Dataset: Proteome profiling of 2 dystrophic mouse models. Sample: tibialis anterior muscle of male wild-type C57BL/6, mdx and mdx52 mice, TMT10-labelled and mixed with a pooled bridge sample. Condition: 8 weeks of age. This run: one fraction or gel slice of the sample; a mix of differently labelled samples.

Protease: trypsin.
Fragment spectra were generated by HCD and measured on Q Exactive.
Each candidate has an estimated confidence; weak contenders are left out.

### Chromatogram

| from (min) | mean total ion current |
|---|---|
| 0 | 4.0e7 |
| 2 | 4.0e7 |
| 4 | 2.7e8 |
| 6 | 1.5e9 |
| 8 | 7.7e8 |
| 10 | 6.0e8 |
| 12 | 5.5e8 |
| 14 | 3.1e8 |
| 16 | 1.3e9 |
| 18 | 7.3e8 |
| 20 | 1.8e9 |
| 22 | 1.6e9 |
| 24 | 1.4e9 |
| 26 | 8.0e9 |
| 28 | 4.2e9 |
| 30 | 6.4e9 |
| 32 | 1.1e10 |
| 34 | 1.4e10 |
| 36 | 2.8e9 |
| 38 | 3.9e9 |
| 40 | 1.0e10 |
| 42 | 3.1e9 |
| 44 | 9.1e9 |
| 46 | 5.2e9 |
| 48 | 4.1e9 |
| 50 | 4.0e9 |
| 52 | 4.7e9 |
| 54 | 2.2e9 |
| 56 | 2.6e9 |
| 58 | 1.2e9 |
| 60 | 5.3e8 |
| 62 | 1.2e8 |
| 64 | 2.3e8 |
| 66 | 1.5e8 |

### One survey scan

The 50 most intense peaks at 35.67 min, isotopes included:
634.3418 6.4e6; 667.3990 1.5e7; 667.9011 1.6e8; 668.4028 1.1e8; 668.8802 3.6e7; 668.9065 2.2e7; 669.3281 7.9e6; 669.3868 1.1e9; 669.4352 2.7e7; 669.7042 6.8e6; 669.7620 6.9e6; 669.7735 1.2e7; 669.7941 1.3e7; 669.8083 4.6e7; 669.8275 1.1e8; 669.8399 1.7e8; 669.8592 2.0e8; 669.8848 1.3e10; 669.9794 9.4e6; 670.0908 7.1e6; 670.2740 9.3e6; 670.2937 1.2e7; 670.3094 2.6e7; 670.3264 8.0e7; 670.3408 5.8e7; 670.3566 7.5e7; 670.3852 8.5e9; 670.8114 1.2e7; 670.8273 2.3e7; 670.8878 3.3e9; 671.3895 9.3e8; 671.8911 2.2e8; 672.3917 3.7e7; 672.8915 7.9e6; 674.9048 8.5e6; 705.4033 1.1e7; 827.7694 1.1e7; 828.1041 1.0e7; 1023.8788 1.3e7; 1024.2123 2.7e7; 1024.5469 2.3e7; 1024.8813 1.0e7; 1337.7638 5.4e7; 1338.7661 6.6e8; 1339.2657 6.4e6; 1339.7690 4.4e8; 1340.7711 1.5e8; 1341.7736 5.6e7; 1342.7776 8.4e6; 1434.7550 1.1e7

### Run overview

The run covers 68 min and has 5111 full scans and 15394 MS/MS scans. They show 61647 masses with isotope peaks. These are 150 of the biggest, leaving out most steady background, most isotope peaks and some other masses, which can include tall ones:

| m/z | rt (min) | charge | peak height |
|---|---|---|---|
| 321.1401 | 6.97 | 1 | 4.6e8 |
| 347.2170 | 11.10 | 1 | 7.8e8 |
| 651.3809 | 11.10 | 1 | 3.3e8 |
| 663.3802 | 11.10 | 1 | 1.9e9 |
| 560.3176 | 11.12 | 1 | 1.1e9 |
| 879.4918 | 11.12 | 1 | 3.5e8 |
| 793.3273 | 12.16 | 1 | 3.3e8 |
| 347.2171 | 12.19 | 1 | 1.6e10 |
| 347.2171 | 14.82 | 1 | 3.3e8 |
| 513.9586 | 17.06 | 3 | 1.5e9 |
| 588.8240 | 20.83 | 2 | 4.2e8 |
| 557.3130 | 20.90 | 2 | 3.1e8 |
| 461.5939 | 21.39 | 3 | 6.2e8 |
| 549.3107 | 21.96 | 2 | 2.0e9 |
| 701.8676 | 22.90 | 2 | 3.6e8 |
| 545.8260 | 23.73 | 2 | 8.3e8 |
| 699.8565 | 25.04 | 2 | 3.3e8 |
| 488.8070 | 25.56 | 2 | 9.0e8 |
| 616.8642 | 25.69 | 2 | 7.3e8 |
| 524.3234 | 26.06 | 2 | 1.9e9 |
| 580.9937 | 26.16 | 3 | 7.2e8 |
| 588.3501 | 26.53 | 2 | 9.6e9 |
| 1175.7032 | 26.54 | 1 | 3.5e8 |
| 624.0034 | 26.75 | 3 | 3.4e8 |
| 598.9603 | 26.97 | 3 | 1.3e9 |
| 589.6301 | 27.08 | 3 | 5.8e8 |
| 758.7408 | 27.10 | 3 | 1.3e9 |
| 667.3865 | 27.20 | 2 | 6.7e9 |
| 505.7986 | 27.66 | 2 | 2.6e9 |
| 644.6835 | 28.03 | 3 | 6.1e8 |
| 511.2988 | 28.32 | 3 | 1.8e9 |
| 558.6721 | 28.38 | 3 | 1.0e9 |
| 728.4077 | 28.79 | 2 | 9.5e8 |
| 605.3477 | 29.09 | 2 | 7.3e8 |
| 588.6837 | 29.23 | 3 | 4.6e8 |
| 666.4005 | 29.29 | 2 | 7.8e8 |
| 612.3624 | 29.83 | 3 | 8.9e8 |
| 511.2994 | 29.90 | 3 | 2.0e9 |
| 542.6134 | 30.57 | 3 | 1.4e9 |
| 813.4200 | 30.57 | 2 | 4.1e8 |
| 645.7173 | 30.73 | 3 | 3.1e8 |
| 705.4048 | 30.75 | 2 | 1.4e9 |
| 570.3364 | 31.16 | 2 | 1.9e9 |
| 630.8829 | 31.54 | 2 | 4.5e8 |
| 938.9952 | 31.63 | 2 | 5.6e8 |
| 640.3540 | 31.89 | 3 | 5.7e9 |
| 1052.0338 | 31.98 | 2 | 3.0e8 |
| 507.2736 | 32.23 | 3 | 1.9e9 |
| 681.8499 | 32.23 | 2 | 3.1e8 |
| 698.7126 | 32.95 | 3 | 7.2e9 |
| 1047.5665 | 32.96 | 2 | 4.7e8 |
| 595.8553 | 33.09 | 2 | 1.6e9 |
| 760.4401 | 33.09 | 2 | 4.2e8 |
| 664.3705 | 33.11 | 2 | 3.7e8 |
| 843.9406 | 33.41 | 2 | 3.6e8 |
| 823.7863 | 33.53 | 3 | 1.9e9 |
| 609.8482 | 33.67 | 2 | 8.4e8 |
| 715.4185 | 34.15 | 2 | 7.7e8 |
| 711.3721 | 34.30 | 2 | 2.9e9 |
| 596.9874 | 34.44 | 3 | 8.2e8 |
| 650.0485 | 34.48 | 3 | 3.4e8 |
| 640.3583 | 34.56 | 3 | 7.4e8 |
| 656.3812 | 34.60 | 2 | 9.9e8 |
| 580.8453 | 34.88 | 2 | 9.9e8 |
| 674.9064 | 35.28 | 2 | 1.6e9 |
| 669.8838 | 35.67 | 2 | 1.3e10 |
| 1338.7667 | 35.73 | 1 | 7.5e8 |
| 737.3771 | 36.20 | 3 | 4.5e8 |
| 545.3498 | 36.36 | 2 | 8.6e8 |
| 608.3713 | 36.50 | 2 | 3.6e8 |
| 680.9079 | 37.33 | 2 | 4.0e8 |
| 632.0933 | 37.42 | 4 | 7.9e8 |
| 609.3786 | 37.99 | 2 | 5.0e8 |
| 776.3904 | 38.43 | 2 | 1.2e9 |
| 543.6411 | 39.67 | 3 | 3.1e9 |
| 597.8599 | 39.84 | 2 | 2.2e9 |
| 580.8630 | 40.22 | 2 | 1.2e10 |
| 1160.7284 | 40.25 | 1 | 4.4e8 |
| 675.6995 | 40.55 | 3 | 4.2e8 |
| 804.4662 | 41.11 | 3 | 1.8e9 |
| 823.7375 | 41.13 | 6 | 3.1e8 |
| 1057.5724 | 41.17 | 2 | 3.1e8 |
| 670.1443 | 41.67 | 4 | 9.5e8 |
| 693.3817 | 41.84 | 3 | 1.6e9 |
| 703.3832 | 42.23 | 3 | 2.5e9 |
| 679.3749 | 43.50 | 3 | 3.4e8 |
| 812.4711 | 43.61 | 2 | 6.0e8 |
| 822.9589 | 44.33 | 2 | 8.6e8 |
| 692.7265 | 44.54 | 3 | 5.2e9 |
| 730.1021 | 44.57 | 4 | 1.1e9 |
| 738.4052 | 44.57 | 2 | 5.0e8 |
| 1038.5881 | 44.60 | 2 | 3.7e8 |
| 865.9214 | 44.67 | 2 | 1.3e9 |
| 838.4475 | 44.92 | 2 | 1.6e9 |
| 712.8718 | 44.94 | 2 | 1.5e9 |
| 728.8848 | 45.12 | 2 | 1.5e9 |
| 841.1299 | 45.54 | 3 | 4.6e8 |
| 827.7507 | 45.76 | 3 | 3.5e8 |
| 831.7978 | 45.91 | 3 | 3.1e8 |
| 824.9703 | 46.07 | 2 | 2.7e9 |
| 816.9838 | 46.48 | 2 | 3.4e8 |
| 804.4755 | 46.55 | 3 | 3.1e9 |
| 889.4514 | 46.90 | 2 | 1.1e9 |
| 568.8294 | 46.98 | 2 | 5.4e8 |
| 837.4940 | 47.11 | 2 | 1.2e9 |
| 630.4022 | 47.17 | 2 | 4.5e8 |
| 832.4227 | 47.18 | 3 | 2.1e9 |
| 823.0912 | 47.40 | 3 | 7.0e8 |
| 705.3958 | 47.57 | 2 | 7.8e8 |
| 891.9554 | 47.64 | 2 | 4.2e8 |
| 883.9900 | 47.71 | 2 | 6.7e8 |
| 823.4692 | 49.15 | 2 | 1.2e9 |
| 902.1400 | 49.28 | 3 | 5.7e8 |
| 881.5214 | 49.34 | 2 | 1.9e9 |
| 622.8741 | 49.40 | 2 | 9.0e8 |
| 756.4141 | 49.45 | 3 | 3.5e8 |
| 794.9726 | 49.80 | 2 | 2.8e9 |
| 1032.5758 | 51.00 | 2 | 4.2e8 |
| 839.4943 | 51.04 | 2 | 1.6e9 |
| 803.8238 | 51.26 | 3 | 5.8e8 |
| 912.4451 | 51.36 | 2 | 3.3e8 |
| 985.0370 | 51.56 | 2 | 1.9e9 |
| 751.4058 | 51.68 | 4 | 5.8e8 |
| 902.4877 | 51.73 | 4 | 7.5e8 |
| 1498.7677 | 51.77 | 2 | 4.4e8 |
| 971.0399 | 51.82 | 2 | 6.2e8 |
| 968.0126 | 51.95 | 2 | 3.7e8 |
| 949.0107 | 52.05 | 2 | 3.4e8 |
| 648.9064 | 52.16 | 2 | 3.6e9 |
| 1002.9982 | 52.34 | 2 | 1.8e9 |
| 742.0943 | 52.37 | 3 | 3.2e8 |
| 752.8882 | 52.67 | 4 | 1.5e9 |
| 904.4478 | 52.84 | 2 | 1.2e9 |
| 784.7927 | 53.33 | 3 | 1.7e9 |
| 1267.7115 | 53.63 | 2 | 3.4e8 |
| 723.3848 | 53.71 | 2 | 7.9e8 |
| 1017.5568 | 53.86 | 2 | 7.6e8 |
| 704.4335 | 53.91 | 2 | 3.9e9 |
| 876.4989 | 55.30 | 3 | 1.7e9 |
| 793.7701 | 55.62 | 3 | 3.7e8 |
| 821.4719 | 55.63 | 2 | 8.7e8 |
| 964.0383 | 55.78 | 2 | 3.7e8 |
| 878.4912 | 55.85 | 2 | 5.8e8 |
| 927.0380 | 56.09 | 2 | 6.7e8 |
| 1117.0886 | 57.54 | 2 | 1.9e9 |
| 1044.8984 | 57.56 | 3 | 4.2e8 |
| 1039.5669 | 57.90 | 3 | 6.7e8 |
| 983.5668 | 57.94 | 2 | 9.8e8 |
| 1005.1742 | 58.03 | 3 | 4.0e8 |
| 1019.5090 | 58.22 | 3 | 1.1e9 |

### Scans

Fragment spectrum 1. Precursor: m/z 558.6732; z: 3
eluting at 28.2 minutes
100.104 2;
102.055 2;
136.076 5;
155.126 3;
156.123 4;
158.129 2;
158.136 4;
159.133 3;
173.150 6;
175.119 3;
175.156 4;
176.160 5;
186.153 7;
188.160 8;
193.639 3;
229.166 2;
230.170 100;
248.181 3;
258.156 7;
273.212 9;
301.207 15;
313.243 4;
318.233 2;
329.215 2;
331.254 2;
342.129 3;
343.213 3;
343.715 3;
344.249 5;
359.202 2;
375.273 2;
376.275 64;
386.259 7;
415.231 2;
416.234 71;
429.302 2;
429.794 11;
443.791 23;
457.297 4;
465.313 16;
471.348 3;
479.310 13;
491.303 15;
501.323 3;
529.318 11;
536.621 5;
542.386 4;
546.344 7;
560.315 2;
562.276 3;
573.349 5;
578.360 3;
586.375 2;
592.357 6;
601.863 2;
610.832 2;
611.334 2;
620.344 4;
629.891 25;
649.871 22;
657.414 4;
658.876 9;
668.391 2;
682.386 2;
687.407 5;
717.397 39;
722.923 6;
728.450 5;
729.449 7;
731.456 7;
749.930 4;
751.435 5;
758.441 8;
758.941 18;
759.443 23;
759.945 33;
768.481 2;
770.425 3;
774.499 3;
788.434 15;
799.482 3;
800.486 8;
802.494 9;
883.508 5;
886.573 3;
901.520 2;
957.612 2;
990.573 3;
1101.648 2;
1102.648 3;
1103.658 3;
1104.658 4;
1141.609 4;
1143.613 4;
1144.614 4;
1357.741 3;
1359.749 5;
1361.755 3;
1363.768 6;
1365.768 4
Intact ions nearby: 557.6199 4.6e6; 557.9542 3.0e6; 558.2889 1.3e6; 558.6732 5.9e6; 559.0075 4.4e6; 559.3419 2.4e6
Likeliest peptide: [TMT6plex]-ADIK[TMT6plex]APEDK[TMT6plex] (prob. 0.99)
Source protein: ATP synthase F(1) complex subunit gamma, mitochondrial (Atp5f1c, Q91VR2)
Annotated peaks:
102.06,E immonium
230.17,whole tag
273.21,a1
301.21,b1
342.13,PED internal
359.20,y4++
376.28,y1
416.23,b2
429.30,K[TMT6plex]A internal
443.79,b4++
471.35,IK[TMT6plex] internal
479.31,b5++
491.30,y2
501.32,a3
529.32,b3
542.39,IK[TMT6plex]A internal
573.35,y6++
586.38,DIK[TMT6plex] internal
592.36,b7++
620.34,y3
629.89,y7++
649.87,b8++
657.41,DIK[TMT6plex]A internal
687.41,y8++
717.40,y4
770.43,y5-H2O
788.43,y5
886.57,b4
957.61,b5

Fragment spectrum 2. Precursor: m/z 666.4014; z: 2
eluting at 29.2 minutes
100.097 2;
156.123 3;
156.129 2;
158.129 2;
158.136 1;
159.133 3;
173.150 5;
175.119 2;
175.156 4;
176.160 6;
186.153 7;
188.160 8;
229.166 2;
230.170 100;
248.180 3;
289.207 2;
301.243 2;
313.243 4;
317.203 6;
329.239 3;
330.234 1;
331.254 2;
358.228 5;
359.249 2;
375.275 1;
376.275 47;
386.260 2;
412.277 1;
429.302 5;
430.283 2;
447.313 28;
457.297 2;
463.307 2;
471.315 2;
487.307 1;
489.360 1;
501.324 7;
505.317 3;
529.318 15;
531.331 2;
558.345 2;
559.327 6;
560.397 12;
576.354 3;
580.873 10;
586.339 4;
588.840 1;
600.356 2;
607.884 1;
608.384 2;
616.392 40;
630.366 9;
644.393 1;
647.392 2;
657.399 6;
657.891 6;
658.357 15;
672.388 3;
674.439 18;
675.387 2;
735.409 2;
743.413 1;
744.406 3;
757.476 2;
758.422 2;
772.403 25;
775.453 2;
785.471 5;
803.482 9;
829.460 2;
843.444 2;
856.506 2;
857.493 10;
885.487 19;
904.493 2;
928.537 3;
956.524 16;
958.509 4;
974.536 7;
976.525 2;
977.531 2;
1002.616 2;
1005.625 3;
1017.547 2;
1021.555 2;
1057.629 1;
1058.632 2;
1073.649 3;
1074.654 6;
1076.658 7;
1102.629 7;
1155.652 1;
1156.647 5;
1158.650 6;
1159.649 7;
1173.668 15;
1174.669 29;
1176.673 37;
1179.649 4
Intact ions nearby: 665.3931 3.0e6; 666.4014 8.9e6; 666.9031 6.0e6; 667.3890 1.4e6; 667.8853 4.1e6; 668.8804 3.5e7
Likeliest peptide: [TMT6plex]-AK[Succinyl]ENLAK[TMT6plex] (prob. 0.90)
Source protein: Myosin-1 (Myh1, Q5SX40)
Annotated peaks:
230.17,whole tag
359.25,y1-NH3
376.28,y1
429.30,y2-H2O
430.28,y2-NH3
447.31,y2
501.32,a2
529.32,b2
560.40,y3
630.37,a3
657.40,parent-H2O++
657.89,parent-NH3++
658.36,b3
674.44,y4
744.41,a4
772.40,b4
785.47,y5-H2O
803.48,y5
857.49,a5
885.49,b5
956.52,b6

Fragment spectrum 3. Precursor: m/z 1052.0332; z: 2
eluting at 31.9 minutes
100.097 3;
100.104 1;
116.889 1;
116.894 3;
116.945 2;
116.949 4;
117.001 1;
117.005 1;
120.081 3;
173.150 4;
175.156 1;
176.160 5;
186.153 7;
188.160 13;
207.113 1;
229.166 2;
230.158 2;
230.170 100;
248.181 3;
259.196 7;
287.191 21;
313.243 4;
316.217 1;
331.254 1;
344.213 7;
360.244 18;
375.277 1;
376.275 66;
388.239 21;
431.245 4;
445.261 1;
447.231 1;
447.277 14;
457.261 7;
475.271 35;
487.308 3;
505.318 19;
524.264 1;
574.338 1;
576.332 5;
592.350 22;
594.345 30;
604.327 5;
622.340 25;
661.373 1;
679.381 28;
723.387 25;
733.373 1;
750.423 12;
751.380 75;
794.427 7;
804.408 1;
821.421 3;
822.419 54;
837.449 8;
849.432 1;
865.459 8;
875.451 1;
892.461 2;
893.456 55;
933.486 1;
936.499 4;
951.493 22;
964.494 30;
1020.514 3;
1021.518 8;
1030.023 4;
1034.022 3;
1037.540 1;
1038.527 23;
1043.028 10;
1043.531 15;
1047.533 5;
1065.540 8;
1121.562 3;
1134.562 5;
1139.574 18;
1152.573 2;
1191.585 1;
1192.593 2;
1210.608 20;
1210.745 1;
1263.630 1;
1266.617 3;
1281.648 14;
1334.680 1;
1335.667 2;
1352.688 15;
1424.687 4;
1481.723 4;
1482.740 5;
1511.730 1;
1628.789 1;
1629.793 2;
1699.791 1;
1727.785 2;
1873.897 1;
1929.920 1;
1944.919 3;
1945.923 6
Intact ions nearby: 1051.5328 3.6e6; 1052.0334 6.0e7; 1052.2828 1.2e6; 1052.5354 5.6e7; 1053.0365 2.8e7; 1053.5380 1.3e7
Likeliest peptide: [TMT6plex]-GTSFEAAATSGGSASSEK[TMT6plex] (prob. 0.99)
Source protein: Electron transfer flavoprotein subunit alpha, mitochondrial (Etfa, Q99LC5)
Annotated peaks:
120.08,F immonium
230.17,whole tag
259.20,a1
287.19,b1
360.24,a2
376.28,y1
388.24,b2
447.28,a3
457.26,b3-H2O
475.27,b3
487.31,y2-H2O
505.32,y2
574.34,y3-H2O
592.35,y3
594.35,a4
604.33,b4-H2O
622.34,b4
661.37,y4-H2O
679.38,y4
723.39,a5
733.37,b5-H2O
750.42,y5
751.38,b5
794.43,a6
804.41,b6-H2O
822.42,b6
837.45,y6
865.46,a7
875.45,b7-H2O
893.46,b7
933.49,y8-H2O
936.50,a8
951.49,y8
964.49,b8
1020.51,y9-H2O
1037.54,a9
1038.53,y9
1043.03,parent-H2O++
1043.53,parent-H2O++ iso1
1047.53,b9-H2O
1065.54,b9
1121.56,y10-H2O
1134.56,b10-H2O
1139.57,y10
1152.57,b10
1191.59,b11-H2O
1192.59,y11-H2O
1210.61,y11
1263.63,y12-H2O
1266.62,b12
1281.65,y12
1334.68,y13-H2O
1335.67,y13-NH3
1352.69,y13
1424.69,b14
1481.72,y14
1628.79,y15
1629.79,y15 iso1
1699.79,a17
1727.79,b17

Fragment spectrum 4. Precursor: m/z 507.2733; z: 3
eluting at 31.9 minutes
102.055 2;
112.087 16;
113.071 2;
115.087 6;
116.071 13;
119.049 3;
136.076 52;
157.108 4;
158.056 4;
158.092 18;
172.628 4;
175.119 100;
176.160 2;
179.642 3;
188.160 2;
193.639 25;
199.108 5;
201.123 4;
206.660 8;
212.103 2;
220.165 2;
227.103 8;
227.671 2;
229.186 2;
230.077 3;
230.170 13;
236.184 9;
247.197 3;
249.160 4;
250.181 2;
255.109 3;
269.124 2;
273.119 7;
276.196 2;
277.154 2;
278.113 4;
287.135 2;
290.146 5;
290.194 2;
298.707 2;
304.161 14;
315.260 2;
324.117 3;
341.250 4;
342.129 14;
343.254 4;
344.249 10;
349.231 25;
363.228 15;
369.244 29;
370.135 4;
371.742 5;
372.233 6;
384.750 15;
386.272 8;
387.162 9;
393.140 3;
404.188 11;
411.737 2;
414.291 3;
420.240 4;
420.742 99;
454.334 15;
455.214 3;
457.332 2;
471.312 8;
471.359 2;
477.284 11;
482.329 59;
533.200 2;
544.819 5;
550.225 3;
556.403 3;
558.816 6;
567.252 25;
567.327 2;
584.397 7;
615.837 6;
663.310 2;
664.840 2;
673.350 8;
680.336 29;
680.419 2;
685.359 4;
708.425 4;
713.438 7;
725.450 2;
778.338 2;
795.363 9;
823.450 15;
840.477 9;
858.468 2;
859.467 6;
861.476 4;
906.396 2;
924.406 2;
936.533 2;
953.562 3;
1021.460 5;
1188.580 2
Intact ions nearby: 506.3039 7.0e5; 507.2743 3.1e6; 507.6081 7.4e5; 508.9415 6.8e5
Likeliest peptide: [TMT6plex]-RLPEDLYNDR (prob. 0.99)
Source protein: Cytochrome b-c1 complex subunit 7 (Uqcrb, Q9D855)
Annotated peaks:
102.06,E immonium
112.09,R-NH3 immonium
136.08,Y immonium
157.11,y1-H2O
158.09,y1-NH3
175.12,y1
193.64,b1++
199.11,PE-CO internal
227.10,PE internal
230.08,ND internal
230.17,whole tag
249.16,LY-CO internal
250.18,b2++
273.12,y2-NH3
277.15,LY internal
278.11,YN internal
290.15,y2
290.19,b3-NH3++
298.71,b3++
324.12,PED-H2O internal
342.13,PED internal
363.23,b4++
386.27,b1
387.16,y3-NH3
393.14,YND internal
404.19,y3
411.74,b5-H2O++
420.74,b5++
455.21,LPED internal
471.36,a2
477.28,b6++
482.33,b2-NH3
550.23,y4-NH3
558.82,b7++
567.25,y4
615.84,b8++
663.31,y5-NH3
664.84,b9-NH3++
673.35,b9++
680.34,y5
708.43,b4-NH3
725.45,b4
778.34,y6-NH3
795.36,y6
823.45,b5-NH3
840.48,b5
906.40,y7-H2O
924.41,y7
936.53,b6-NH3
953.56,b6
1021.46,y8

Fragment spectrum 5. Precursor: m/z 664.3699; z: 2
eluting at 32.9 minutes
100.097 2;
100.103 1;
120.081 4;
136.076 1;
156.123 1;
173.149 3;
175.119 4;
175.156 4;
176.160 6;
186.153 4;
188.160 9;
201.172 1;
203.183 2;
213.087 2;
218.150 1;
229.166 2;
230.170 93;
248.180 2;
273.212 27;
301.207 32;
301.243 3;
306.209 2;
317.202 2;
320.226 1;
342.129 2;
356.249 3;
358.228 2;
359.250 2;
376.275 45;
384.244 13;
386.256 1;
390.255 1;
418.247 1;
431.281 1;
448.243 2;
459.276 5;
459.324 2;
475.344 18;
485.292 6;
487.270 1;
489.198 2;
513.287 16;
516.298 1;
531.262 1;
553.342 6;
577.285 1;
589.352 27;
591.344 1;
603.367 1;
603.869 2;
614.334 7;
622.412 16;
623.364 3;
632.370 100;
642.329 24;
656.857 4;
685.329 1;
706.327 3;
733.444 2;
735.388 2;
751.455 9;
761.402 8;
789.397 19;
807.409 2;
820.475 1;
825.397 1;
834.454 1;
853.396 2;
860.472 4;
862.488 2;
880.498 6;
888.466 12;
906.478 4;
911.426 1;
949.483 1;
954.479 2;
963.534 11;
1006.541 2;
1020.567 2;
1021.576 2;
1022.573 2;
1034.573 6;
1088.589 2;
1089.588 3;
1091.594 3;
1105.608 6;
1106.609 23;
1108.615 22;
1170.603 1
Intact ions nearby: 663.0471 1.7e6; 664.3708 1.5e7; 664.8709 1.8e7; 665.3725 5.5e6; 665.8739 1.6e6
Likeliest peptide: [TMT6plex]-AM[Oxidation]EEFVK[TMT6plex] (prob. 0.99)
Source protein: LIM and cysteine-rich domains protein 1 (Lmcd1, Q8VEE1)
Annotated peaks:
120.08,F immonium
230.17,whole tag
273.21,a1
301.21,b1
359.25,y1-NH3
376.28,y1
384.24,b2-CH4SO
448.24,b2
475.34,y2
513.29,b3-CH4SO
577.29,b3
622.41,y3
632.37,parent-CH4SO++
642.33,b4-CH4SO
706.33,b4
733.44,y4-H2O
751.46,y4
789.40,b5-CH4SO
825.40,a5
853.40,b5
862.49,y5-H2O
880.50,y5
888.47,b6-CH4SO
963.53,y6-CH4SO

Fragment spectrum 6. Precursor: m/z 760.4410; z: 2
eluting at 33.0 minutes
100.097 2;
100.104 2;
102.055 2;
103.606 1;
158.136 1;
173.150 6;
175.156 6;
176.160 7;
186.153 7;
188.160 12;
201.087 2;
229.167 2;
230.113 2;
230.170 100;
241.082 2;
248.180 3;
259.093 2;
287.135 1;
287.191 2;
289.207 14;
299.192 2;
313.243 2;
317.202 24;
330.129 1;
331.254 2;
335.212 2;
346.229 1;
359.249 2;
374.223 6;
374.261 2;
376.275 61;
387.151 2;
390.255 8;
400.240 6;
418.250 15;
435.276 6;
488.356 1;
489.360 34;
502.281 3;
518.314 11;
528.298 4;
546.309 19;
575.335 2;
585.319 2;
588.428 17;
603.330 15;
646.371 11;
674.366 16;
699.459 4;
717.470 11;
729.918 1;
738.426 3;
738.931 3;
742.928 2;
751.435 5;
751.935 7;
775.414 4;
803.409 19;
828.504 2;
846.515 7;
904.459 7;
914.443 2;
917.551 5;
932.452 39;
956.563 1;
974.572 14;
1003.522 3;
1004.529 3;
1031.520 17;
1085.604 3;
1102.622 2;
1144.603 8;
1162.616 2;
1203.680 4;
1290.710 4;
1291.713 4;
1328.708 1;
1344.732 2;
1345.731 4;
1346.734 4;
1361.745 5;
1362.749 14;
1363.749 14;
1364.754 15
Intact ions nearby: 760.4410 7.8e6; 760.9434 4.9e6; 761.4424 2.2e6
Likeliest peptide: [TMT6plex]-STQGAEEVLK[TMT6plex] (prob. 0.99)
Source protein: Plectin (Plec, Q9QXS1)
Annotated peaks:
102.06,E immonium
201.09,AE internal
230.11,TQ internal
230.17,whole tag
241.08,EE-H2O internal
259.09,EE internal
287.14,TQG internal
289.21,a1
317.20,b1
330.13,AEE internal
359.25,y1-NH3
376.28,y1
387.15,GAEE internal
390.26,a2
400.24,b2-H2O
418.25,b2
489.36,y2
518.31,a3
528.30,b3-H2O
546.31,b3
575.34,a4
585.32,b4-H2O
588.43,y3
603.33,b4
646.37,a5
674.37,b5
699.46,y4-H2O
717.47,y4
751.44,parent-H2O++
751.94,parent-H2O++ iso1
775.41,a6
803.41,b6
828.50,y5-H2O
846.52,y5
904.46,a7
914.44,b7-H2O
917.55,y6
932.45,b7
956.56,y7-H2O
974.57,y7
1003.52,a8
1004.53,a8 iso1
1031.52,b8
1085.60,y8-NH3
1102.62,y8
1144.60,b9
1203.68,y9

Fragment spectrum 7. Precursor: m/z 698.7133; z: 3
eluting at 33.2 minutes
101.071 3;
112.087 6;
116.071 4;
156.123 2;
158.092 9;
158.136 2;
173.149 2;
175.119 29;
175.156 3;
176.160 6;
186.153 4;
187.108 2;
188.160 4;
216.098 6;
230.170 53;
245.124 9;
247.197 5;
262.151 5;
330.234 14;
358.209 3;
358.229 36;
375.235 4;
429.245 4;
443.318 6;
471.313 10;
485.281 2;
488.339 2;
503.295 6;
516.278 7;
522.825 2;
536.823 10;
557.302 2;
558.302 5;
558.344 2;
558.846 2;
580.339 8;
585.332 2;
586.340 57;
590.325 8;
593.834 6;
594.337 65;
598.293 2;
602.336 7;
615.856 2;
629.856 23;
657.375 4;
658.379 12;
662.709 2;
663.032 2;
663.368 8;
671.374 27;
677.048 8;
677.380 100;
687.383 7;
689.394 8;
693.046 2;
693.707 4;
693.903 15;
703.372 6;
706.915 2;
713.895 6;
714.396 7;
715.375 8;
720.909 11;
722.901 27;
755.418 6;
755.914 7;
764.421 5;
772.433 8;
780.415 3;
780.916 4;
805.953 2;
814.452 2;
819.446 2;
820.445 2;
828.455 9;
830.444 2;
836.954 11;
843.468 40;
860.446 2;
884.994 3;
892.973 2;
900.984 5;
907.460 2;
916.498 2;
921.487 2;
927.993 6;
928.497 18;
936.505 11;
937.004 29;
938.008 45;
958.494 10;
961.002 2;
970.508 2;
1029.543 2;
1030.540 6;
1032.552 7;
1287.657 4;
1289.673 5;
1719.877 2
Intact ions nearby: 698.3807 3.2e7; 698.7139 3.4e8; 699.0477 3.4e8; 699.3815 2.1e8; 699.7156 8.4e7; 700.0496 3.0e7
Likeliest peptide: [TMT6plex]-QLDEK[TMT6plex]DAM[Oxidation]VSQLSR (prob. 0.99)
Source protein: Myosin-4 (Myh4, Q5SX39)
Annotated peaks:
101.07,Q immonium
112.09,R-NH3 immonium
158.09,y1-NH3
175.12,y1
230.17,whole tag
245.12,y2-NH3
262.15,y2
330.23,a1
358.21,y3-NH3
358.23,b1
375.24,y3
443.32,a2
471.31,b2
485.28,y4-H2O
503.30,y4
536.82,b5++
558.34,a3
585.33,b6-H2O++
586.34,b3
590.33,y5
594.34,b6++
602.34,DEK[TMT6plex] internal
629.86,b7++
677.38,parent-CH4SO+++
687.38,a4
689.39,y6
703.37,b8++
715.38,b4
772.43,y7-CH4SO
843.47,y8-CH4SO
860.45,b11++
907.46,y8
958.49,y9-CH4SO

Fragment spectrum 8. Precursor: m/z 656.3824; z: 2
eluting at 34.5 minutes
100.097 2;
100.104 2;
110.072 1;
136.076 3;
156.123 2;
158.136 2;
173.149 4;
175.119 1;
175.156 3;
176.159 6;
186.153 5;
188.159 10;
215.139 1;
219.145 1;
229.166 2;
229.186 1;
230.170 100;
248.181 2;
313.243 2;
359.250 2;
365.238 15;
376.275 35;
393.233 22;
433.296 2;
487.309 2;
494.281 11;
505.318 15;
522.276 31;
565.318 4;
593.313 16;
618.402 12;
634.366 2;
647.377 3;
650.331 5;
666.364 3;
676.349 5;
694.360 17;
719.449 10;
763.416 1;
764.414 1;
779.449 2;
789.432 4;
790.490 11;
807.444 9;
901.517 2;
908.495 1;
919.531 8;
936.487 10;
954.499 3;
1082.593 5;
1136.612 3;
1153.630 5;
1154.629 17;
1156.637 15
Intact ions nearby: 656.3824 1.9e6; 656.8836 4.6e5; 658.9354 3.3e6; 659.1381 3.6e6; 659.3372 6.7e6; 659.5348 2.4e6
Likeliest peptide: [TMT6plex]-YEATLEK[TMT6plex] (prob. 0.99)
Source protein: Albumin (Alb, P07724)
Annotated peaks:
136.08,Y immonium
215.14,TL internal
230.17,whole tag
359.25,y1-NH3
365.24,a1
376.28,y1
393.23,b1
487.31,y2-H2O
494.28,a2
505.32,y2
522.28,b2
565.32,a3
593.31,b3
618.40,y3
647.38,parent-H2O++
666.36,a4
676.35,b4-H2O
694.36,b4
719.45,y4
779.45,a5
789.43,b5-H2O
790.49,y5
807.44,b5
901.52,y6-H2O
908.50,a6
919.53,y6
936.49,b6

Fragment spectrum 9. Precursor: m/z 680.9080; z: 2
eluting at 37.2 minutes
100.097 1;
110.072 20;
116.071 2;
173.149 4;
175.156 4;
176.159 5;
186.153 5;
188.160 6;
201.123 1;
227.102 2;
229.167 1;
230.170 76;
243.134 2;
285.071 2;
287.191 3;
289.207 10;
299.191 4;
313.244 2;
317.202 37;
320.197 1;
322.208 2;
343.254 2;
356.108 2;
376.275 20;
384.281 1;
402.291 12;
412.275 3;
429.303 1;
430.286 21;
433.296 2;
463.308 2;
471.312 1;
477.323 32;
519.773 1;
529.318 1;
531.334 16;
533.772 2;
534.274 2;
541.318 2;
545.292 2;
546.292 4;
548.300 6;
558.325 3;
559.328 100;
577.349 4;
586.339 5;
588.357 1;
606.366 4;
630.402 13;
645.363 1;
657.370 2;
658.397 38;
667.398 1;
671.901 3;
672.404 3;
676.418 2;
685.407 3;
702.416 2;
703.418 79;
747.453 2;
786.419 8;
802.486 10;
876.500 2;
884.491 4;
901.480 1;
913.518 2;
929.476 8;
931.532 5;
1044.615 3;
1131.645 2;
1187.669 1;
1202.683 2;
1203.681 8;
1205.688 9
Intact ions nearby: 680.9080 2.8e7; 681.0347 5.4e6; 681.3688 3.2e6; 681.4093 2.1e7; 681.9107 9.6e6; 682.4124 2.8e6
Likeliest peptide: [TMT6plex]-SIEVPETK[TMT6plex] (prob. 0.99)
Source protein: Titin (Ttn, A2ASS6)
Annotated peaks:
227.10,PE internal
230.17,whole tag
243.13,IE internal
289.21,a1
317.20,b1
376.28,y1
402.29,a2
412.28,b2-H2O
430.29,b2
477.32,y2
531.33,a3
541.32,b3-H2O
559.33,b3
588.36,y3-H2O
606.37,y3
630.40,a4
658.40,b4
671.90,parent-H2O++
672.40,parent-H2O++ iso1
685.41,y4-H2O
703.42,y4
802.49,y5
884.49,b6
913.52,y6-H2O
931.53,y6
1044.62,y7

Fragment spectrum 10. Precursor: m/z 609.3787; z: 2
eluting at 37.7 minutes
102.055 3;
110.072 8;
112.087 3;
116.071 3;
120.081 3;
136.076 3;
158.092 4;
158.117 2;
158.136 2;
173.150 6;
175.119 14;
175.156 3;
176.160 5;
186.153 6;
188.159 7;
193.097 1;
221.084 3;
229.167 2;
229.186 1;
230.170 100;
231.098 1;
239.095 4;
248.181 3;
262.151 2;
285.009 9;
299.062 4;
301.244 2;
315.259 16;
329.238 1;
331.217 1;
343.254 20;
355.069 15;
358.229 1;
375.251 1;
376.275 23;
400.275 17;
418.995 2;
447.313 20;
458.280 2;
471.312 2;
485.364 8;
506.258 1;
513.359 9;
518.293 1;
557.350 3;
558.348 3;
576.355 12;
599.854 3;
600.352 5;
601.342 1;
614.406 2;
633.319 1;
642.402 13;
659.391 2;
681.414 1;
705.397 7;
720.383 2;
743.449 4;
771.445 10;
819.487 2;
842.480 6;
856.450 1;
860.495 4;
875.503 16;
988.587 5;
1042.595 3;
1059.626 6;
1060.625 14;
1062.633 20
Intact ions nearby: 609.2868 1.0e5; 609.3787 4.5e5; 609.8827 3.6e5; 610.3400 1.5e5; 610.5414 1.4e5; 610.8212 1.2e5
Likeliest peptide: [TMT6plex]-LGLEEAK[TMT6plex] (prob. 0.99)
Source protein: Nebulin (Neb, A0A571BF58)
Annotated peaks:
102.06,E immonium
230.17,whole tag
315.26,a1
343.25,b1
376.28,y1
400.28,b2
447.31,y2
485.36,a3
513.36,b3
558.35,y3-H2O
576.36,y3
614.41,a4
642.40,b4
705.40,y4
743.45,a5
771.45,b5
842.48,b6
875.50,y6

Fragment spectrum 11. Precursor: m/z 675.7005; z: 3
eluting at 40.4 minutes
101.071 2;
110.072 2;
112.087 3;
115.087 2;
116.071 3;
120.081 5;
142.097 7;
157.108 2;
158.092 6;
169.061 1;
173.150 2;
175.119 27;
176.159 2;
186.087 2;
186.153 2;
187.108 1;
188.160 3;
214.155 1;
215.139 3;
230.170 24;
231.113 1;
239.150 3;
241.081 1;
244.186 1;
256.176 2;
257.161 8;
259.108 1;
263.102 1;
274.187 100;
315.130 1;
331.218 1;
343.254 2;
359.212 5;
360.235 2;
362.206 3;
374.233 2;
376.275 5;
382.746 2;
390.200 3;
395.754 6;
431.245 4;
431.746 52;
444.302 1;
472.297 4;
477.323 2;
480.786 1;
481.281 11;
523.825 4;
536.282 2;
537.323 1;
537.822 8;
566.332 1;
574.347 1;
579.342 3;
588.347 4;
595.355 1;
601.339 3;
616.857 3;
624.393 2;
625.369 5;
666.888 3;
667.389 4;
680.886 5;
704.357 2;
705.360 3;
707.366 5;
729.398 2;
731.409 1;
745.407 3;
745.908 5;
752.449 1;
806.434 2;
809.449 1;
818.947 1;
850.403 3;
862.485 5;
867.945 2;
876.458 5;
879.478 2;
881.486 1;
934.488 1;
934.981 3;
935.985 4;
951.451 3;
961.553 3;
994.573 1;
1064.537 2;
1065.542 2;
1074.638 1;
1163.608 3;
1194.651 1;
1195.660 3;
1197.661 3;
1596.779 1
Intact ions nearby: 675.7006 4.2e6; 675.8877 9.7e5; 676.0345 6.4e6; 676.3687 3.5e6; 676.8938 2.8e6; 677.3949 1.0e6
Likeliest peptide: [TMT6plex]-C[Carbamidomethyl]K[TMT6plex]DVLTGQEFDVR (prob. 0.99)
Source protein: Glycerol-3-phosphate dehydrogenase, mitochondrial (Gpd2, Q64521)
Annotated peaks:
101.07,Q immonium
112.09,R-NH3 immonium
120.08,F immonium
157.11,y1-H2O
158.09,y1-NH3
175.12,y1
186.09,GQ internal
215.14,LT internal
230.17,whole tag
256.18,y2-H2O
257.16,y2-NH3
263.10,FD internal
274.19,y2
315.13,GQE internal
362.21,a1
374.23,b2++
390.20,b1
431.75,b3++
481.28,b4++
536.28,y4
537.82,b5++
579.34,b6-H2O++
588.35,b6++
616.86,b7++
680.89,b8++
745.41,b9++
745.91,b9++ iso1
809.45,y12-H2O++
818.95,b10++
850.40,y7
862.49,b3
867.95,b11-NH3++
876.46,b11++
951.45,y8
961.55,b4
1064.54,y9
1065.54,y9 iso1
1074.64,b5
1163.61,y10

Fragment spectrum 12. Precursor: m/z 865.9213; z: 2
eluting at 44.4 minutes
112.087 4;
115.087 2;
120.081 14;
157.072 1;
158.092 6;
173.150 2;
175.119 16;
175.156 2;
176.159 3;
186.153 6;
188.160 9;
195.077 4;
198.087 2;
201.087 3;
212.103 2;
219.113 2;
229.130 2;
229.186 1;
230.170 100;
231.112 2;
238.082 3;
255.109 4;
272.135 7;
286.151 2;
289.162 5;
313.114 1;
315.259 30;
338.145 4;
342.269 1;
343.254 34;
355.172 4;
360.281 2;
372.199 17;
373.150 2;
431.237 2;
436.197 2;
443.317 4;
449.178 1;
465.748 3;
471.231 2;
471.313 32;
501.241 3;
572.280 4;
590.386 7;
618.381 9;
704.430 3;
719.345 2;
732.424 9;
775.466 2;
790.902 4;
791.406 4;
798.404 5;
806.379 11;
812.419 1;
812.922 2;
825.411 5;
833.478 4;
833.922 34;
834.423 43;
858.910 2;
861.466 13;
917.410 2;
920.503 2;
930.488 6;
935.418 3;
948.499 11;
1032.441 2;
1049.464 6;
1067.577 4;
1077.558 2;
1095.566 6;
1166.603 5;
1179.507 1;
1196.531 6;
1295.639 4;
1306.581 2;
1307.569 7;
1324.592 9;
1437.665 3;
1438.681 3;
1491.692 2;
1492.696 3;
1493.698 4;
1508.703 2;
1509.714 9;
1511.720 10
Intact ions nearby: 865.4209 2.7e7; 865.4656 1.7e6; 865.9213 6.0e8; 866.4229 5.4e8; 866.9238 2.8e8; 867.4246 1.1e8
Likeliest peptide: [TMT6plex]-IQFNESFAEM[Oxidation]NR (prob. 0.99)
Source protein: Cytochrome c oxidase subunit 4 isoform 1, mitochondrial (Cox4i1, P19783)
Annotated peaks:
112.09,R-NH3 immonium
120.08,F immonium
158.09,y1-NH3
175.12,y1
230.17,whole tag
272.14,y2-NH3
289.16,y2
315.26,a1
343.25,b1
372.20,y3-CH4SO
436.20,y3
443.32,a2
471.31,b2
501.24,y4-CH4SO
572.28,y5-CH4SO
590.39,a3
618.38,b3
704.43,a4
719.35,y6-CH4SO
732.42,b4
806.38,y7-CH4SO
833.92,parent-CH4SO++
834.42,parent-CH4SO++ iso1
861.47,b5
920.50,a6
930.49,b6-H2O
935.42,y8-CH4SO
948.50,b6
1049.46,y9-CH4SO
1067.58,a7
1077.56,b7-H2O
1095.57,b7
1166.60,b8
1196.53,y10-CH4SO
1295.64,b9
1324.59,y11-CH4SO

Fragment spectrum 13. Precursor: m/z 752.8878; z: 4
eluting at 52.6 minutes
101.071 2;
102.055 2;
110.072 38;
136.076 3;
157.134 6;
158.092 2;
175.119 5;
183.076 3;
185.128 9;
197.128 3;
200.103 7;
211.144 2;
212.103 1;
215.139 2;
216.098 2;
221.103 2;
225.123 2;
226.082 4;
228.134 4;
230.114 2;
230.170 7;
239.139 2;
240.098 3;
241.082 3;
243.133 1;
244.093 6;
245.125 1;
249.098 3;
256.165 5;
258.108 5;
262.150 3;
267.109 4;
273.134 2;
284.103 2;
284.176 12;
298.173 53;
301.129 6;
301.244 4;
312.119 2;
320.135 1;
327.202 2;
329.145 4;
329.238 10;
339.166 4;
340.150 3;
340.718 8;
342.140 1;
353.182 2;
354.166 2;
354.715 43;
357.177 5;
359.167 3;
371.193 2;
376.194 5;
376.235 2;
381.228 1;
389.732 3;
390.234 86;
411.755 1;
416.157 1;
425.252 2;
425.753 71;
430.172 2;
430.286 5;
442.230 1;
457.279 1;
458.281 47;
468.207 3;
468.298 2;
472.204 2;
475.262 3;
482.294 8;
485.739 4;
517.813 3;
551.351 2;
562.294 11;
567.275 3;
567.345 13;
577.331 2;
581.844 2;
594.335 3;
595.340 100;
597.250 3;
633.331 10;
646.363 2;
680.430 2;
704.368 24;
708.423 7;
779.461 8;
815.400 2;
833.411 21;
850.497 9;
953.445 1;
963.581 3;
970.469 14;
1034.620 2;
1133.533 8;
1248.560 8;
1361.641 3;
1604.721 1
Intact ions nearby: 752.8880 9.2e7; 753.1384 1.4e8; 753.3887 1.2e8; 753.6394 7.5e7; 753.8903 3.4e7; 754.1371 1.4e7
Likeliest peptide: [TMT6plex]-VEHIAALAQELNELDYHEAASVNSR (prob. 0.99)
Source protein: Alpha-actinin-3 (Actn3, O88990)
Annotated peaks:
101.07,Q immonium
102.06,E immonium
110.07,H immonium
136.08,Y immonium
157.13,IA-CO internal
158.09,y1-NH3
175.12,y1
185.13,IA internal
200.10,AQ internal
212.10,AAS-H2O internal
215.14,EL-CO internal
216.10,NE-CO internal
225.12,EL-H2O internal
226.08,NE-H2O internal
228.13,LN internal
230.11,AAS internal
230.17,whole tag
240.10,QE-H2O internal
243.13,EL internal
244.09,NE internal
245.13,y2-NH3
249.10,EH-H2O internal
256.17,IAA internal
258.11,QE internal
262.15,y2
267.11,EH internal
273.13,y5-NH3++
298.17,b3++
301.13,YH internal
301.24,a1
327.20,AALA internal
329.15,AQE internal
329.24,b1
339.17,ELN-H2O internal
353.18,QEL-H2O internal
354.72,b4++
357.18,ELN internal
359.17,y3-NH3
371.19,QEL internal
376.19,y3
381.23,b5-H2O++
390.23,b5++
416.16,DYH internal
425.75,b6++
430.17,YHE internal
430.29,a2
442.23,LAQE internal
458.28,b2
472.20,NELD internal
475.26,y4
482.29,b7++
485.74,y9++
517.81,b8++
562.29,y5
567.28,y10++
567.35,a3
577.33,b3-H2O
581.84,b9++
595.34,b3
633.33,y6
646.36,b10++
680.43,a4
704.37,y7
708.42,b4
779.46,b5
815.40,y8-H2O
833.41,y8
850.50,b6
953.45,y9-NH3
963.58,b7
970.47,y9
1034.62,b8
1133.53,y10
1248.56,y11
1361.64,y12
1604.72,y14

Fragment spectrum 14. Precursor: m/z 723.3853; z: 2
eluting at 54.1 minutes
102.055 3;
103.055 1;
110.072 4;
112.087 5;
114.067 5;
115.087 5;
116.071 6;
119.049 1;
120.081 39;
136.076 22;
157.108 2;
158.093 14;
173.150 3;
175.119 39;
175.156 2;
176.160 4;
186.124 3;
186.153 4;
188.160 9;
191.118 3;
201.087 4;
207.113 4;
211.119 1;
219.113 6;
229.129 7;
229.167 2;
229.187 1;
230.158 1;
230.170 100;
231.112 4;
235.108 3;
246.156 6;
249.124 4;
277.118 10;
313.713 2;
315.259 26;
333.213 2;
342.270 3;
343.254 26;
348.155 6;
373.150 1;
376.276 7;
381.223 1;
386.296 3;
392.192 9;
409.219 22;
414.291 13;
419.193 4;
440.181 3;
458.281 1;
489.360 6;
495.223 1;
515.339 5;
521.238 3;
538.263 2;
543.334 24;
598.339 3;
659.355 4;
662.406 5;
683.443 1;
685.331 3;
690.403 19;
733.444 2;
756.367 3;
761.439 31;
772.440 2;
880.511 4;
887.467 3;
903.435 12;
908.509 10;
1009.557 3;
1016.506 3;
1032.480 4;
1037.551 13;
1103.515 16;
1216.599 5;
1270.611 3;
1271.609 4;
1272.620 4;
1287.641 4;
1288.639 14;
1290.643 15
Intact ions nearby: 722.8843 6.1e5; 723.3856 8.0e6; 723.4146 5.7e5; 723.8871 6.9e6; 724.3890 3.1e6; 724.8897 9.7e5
Likeliest peptide: [TMT6plex]-IAEFAFEYAR (prob. 0.99)
Source protein: Isocitrate dehydrogenase [NAD] subunit alpha, mitochondrial (Idh3a, Q9D6R2)
Annotated peaks:
102.06,E immonium
112.09,R-NH3 immonium
120.08,F immonium
136.08,Y immonium
157.11,y1-H2O
158.09,y1-NH3
175.12,y1
191.12,FA-CO internal
201.09,AE internal
207.11,YA-CO internal
219.11,FA internal
229.13,y2-NH3
230.17,whole tag
235.11,YA internal
246.16,y2
249.12,EF-CO internal
277.12,EF internal
315.26,a1
343.25,b1
348.16,AEF internal
386.30,a2
392.19,y3-NH3
409.22,y3
414.29,b2
419.19,AEFA internal
440.18,FEY internal
495.22,EFAF internal
515.34,a3
521.24,y4-NH3
538.26,y4
543.33,b3
662.41,a4
685.33,y5
690.40,b4
733.44,a5
756.37,y6
761.44,b5
880.51,a6
903.44,y7
908.51,b6
1009.56,a7
1032.48,y8
1037.55,b7
1103.52,y9

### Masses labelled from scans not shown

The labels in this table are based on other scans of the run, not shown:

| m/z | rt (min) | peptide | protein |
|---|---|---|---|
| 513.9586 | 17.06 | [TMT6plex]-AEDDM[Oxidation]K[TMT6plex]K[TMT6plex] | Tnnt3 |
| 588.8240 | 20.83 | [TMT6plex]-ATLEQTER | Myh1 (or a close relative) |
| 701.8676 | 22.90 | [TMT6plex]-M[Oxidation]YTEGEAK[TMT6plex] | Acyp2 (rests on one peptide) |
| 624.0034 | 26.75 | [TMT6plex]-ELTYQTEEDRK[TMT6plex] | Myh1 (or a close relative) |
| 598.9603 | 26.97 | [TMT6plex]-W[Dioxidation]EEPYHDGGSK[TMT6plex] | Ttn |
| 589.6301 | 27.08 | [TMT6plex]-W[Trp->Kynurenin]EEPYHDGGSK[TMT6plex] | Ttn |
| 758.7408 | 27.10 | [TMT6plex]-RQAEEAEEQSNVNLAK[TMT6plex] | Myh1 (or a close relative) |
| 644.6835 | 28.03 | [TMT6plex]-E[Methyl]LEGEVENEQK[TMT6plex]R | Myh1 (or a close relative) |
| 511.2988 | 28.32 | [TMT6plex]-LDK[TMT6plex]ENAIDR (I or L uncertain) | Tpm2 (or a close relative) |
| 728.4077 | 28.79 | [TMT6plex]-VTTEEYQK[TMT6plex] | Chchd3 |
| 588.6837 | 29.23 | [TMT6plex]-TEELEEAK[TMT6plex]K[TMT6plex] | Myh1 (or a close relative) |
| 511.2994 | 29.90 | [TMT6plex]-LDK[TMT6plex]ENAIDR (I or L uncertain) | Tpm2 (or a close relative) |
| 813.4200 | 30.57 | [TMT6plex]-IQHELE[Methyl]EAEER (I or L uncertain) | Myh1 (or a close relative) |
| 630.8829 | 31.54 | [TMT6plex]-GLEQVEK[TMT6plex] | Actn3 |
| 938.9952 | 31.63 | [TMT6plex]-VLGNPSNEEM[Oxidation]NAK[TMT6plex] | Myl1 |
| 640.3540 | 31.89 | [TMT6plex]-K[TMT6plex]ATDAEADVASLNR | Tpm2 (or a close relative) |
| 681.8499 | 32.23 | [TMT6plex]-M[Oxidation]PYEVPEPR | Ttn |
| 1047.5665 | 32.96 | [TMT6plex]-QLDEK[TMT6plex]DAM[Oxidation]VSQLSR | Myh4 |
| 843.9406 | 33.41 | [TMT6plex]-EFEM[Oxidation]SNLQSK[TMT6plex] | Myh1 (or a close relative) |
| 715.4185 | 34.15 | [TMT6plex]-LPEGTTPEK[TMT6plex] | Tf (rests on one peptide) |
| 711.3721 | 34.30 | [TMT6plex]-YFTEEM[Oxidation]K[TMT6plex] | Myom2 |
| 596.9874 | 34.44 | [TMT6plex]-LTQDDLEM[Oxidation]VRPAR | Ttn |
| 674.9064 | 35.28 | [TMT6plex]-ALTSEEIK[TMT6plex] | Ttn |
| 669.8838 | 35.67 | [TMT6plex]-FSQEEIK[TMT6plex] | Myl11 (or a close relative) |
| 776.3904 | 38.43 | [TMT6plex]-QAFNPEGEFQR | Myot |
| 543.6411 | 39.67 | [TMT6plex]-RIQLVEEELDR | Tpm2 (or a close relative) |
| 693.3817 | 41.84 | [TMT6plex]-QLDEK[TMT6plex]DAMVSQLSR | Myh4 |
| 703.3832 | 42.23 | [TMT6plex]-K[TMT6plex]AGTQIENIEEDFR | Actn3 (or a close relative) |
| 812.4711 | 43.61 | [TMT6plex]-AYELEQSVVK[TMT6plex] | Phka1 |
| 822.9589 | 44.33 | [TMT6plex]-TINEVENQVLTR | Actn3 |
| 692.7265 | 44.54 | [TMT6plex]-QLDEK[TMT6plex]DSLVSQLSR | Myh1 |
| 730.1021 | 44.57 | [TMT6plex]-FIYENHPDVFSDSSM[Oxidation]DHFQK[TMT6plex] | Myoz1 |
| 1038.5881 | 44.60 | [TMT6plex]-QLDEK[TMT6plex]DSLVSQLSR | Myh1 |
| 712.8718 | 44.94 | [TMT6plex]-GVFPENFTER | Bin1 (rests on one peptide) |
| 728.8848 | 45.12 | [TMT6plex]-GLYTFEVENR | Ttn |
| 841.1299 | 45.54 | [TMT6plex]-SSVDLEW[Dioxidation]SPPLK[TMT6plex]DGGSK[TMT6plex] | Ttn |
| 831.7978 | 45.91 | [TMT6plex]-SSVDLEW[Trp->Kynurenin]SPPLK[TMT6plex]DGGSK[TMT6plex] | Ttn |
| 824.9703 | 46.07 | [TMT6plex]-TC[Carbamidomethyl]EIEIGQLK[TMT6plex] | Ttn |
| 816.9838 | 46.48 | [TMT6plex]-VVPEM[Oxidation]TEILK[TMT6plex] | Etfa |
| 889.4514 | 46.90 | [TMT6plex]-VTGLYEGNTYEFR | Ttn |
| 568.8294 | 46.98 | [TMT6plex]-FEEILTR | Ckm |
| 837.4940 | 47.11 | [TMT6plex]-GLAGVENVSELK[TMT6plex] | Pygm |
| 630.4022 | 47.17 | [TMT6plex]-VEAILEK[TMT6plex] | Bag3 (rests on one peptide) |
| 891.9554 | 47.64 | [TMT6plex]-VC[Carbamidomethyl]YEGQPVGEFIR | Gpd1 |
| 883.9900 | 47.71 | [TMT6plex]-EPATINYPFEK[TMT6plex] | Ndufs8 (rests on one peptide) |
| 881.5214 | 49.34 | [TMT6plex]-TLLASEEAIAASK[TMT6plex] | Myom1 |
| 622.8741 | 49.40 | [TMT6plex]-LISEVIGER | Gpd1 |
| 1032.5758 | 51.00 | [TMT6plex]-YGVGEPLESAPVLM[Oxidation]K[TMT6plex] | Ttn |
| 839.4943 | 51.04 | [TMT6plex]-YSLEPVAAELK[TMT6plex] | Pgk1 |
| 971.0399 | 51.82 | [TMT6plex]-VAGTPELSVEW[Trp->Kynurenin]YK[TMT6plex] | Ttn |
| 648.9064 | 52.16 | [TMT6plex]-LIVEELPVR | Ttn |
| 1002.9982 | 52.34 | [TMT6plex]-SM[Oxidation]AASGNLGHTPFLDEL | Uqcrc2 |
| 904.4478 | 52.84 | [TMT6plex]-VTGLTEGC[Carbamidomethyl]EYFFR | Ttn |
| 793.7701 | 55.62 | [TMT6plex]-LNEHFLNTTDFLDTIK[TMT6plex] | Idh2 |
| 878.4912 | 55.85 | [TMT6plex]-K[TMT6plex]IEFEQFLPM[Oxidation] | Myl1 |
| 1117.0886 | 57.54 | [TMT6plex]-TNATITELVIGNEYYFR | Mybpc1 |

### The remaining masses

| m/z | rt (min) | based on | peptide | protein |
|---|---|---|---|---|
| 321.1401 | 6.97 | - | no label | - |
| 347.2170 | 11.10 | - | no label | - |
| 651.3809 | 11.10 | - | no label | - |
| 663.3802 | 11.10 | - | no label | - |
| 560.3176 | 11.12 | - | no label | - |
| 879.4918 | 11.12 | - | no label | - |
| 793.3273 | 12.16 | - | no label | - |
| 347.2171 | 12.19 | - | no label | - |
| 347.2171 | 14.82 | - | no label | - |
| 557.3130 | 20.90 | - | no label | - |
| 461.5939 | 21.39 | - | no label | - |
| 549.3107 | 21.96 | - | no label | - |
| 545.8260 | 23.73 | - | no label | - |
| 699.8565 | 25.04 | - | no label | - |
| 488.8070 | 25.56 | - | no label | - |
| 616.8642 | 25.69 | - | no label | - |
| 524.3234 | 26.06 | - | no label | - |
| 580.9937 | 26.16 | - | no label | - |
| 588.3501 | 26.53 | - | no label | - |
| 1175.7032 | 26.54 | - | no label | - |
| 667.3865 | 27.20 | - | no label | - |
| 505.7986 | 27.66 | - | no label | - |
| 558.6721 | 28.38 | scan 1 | [TMT6plex]-ADIK[TMT6plex]APEDK[TMT6plex] | Atp5f1c |
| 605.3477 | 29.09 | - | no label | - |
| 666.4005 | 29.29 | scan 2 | [TMT6plex]-AK[Succinyl]ENLAK[TMT6plex] | Myh1 |
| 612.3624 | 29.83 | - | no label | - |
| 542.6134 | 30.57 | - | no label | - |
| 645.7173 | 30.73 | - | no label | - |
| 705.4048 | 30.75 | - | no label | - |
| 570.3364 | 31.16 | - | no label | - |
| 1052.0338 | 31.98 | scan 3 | [TMT6plex]-GTSFEAAATSGGSASSEK[TMT6plex] | Etfa |
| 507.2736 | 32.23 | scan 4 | [TMT6plex]-RLPEDLYNDR | Uqcrb |
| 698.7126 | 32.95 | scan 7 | [TMT6plex]-QLDEK[TMT6plex]DAM[Oxidation]VSQLSR | Myh4 |
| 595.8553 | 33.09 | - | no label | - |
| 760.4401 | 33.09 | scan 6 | [TMT6plex]-STQGAEEVLK[TMT6plex] | Plec |
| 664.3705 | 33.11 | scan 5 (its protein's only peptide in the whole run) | [TMT6plex]-AM[Oxidation]EEFVK[TMT6plex] | Lmcd1 (rests on one peptide) |
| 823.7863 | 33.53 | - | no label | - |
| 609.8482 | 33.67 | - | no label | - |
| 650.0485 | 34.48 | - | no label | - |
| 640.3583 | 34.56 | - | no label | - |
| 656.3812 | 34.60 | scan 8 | [TMT6plex]-YEATLEK[TMT6plex] | Alb |
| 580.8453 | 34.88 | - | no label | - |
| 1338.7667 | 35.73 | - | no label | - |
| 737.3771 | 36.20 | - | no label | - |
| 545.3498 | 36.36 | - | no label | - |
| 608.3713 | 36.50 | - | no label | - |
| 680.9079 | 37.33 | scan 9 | [TMT6plex]-SIEVPETK[TMT6plex] | Ttn |
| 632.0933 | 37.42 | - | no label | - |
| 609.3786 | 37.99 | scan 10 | [TMT6plex]-LGLEEAK[TMT6plex] | Neb |
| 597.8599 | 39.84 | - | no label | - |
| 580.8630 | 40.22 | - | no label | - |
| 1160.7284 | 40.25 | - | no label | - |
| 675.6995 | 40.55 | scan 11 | [TMT6plex]-C[Carbamidomethyl]K[TMT6plex]DVLTGQEFDVR | Gpd2 |
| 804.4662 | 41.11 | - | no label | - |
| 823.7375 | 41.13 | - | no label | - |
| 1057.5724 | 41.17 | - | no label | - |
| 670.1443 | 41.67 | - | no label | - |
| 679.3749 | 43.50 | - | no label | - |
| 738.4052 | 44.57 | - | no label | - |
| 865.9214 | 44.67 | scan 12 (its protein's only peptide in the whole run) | [TMT6plex]-IQFNESFAEM[Oxidation]NR | Cox4i1 (rests on one peptide) |
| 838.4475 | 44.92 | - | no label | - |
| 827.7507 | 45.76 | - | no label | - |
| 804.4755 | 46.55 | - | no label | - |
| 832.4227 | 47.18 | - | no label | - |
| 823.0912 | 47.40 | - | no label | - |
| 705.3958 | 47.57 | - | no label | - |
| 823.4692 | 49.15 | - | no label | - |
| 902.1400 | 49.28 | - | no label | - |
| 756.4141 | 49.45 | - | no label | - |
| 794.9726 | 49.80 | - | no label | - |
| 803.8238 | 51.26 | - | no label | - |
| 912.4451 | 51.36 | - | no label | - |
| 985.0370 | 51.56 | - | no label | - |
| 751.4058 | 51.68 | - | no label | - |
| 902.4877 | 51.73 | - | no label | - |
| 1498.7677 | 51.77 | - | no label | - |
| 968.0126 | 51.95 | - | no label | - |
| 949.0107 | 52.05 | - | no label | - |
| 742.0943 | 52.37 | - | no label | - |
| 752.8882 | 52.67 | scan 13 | [TMT6plex]-VEHIAALAQELNELDYHEAASVNSR | Actn3 |
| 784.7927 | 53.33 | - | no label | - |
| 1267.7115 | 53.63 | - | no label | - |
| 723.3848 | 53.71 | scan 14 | [TMT6plex]-IAEFAFEYAR | Idh3a |
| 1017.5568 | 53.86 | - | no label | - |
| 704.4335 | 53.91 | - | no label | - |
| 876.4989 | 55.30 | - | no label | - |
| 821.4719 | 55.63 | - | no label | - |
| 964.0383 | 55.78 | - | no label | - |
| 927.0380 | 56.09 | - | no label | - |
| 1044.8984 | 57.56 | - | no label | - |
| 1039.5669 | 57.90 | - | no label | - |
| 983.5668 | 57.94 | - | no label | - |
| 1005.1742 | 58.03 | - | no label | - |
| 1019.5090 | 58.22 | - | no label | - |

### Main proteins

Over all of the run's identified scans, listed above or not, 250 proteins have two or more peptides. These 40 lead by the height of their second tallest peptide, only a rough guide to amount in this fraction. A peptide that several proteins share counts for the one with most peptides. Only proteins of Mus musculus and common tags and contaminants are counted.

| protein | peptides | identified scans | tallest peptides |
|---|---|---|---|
| Titin (Ttn, A2ASS6) | 230 | 325 | 3.9e9 3.6e9 2.7e9 |
| Tropomyosin beta chain (Tpm2, P58774) | 24 | 88 | 5.7e9 3.1e9 2.0e9 |
| Alpha-actinin-3 (Actn3, O88990) | 26 | 42 | 2.5e9 1.5e9 8.6e8 |
| Myosin-1 (Myh1, Q5SX40) | 91 | 160 | 5.2e9 1.3e9 7.8e8 |
| Myosin light chain 1/3, skeletal muscle isoform (Myl1, P05977) | 9 | 18 | 5.8e8 5.6e8 1.5e8 |
| Glycerol-3-phosphate dehydrogenase [NAD(+)], cytoplasmic (Gpd1, P13707) | 3 | 4 | 9.0e8 4.2e8 7.3e7 |
| Myosin-4 (Myh4, Q5SX39) | 36 | 75 | 7.2e9 3.5e8 3.1e8 |
| Isocitrate dehydrogenase [NAD] subunit alpha, mitochondrial (Idh3a, Q9D6R2) | 5 | 6 | 7.9e8 3.1e8 8.6e6 |
| Nebulin (Neb, A0A571BF58) | 70 | 91 | 5.0e8 3.0e8 2.7e8 |
| Electron transfer flavoprotein subunit alpha, mitochondrial (Etfa, Q99LC5) | 3 | 5 | 3.4e8 3.0e8 6.1e6 |
| Myosin regulatory light chain 11 (Myl11, P97457) | 12 | 41 | 1.3e10 2.2e8 1.5e8 |
| Actin, alpha skeletal muscle (Acta1, P68134) | 16 | 20 | 3.0e8 2.2e8 2.1e8 |
| Plectin (Plec, Q9QXS1) | 21 | 26 | 4.2e8 2.1e8 3.9e7 |
| Creatine kinase M-type (Ckm, P07310) | 14 | 21 | 5.4e8 2.1e8 1.0e8 |
| Myosin-binding protein C, fast-type (Mybpc2, Q5XKE0) | 16 | 22 | 2.6e8 1.7e8 2.5e7 |
| Sarcoplasmic/endoplasmic reticulum calcium ATPase 1 (Atp2a1, Q8R429) | 27 | 34 | 2.1e8 1.6e8 1.5e8 |
| Prelamin-A/C (Lmna, P48678) | 6 | 10 | 2.6e8 1.6e8 8.5e6 |
| Cytochrome b-c1 complex subunit 1, mitochondrial (Uqcrc1, Q9CZ13) | 6 | 10 | 1.0e9 1.6e8 1.7e7 |
| Troponin T, fast skeletal muscle (Tnnt3, Q9QZ47) | 9 | 16 | 1.5e9 1.4e8 6.6e7 |
| Tropomyosin alpha-1 chain (Tpm1, P58771) | 15 | 21 | 2.5e8 1.3e8 8.0e7 |
| Pyruvate kinase PKM (Pkm, P52480) | 9 | 11 | 2.0e8 1.2e8 1.4e7 |
| Fructose-bisphosphate aldolase A (Aldoa, P05064) | 9 | 10 | 9.7e7 7.9e7 2.8e7 |
| Glycogen phosphorylase, muscle form (Pygm, Q9WUB3) | 22 | 27 | 1.2e9 7.8e7 6.8e7 |
| Obscurin (Obscn, A2AAJ9) | 10 | 11 | 9.6e7 7.7e7 3.1e7 |
| Beta-enolase (Eno3, P21550) | 11 | 17 | 1.2e8 7.2e7 3.9e7 |
| Eukaryotic translation initiation factor 4B (Eif4b, Q8BGD9) | 2 | 4 | 1.2e8 5.3e7 |
| Albumin (Alb, P07724) | 10 | 13 | 9.9e8 5.2e7 4.6e7 |
| Troponin I, fast skeletal muscle (Tnni2, P13412) | 7 | 8 | 6.2e7 5.1e7 7.7e6 |
| Parvalbumin alpha (Pvalb, P32848) | 11 | 12 | 6.9e7 4.6e7 3.2e7 |
| 14-3-3 protein gamma (Ywhag, P61982) | 3 | 3 | 9.9e7 4.4e7 2.2e7 |
| Myomesin-1 (Myom1, Q62234) | 13 | 14 | 1.9e9 4.2e7 8.2e6 |
| Spectrin alpha chain, non-erythrocytic 1 (Sptan1, P16546) | 6 | 7 | 1.0e8 4.0e7 7.8e6 |
| Vacuolar protein sorting-associated protein 35 (Vps35, Q9EQH3) | 2 | 2 | 7.5e7 4.0e7 |
| ATP synthase F(1) complex subunit alpha, mitochondrial (Atp5f1a, Q03265) | 9 | 12 | 4.4e7 3.9e7 2.0e7 |
| Protein disulfide-isomerase A3 (Pdia3, P27773) | 2 | 3 | 4.6e7 3.9e7 |
| Cytoplasmic dynein 1 heavy chain 1 (Dync1h1, Q9JHU4) | 4 | 4 | 1.2e8 3.8e7 2.2e7 |
| MICOS complex subunit Mic19 (Chchd3, Q9CRB9) | 2 | 2 | 9.5e8 3.7e7 |
| Clustered mitochondria protein homolog (Cluh, Q5SW19) | 3 | 3 | 6.8e7 3.6e7 2.1e7 |
| Malate dehydrogenase, mitochondrial (Mdh2, P08249) | 5 | 9 | 5.7e7 3.5e7 1.1e7 |
| Eukaryotic translation initiation factor 3 subunit A (Eif3a, P23116) | 3 | 5 | 1.1e8 3.3e7 1.2e7 |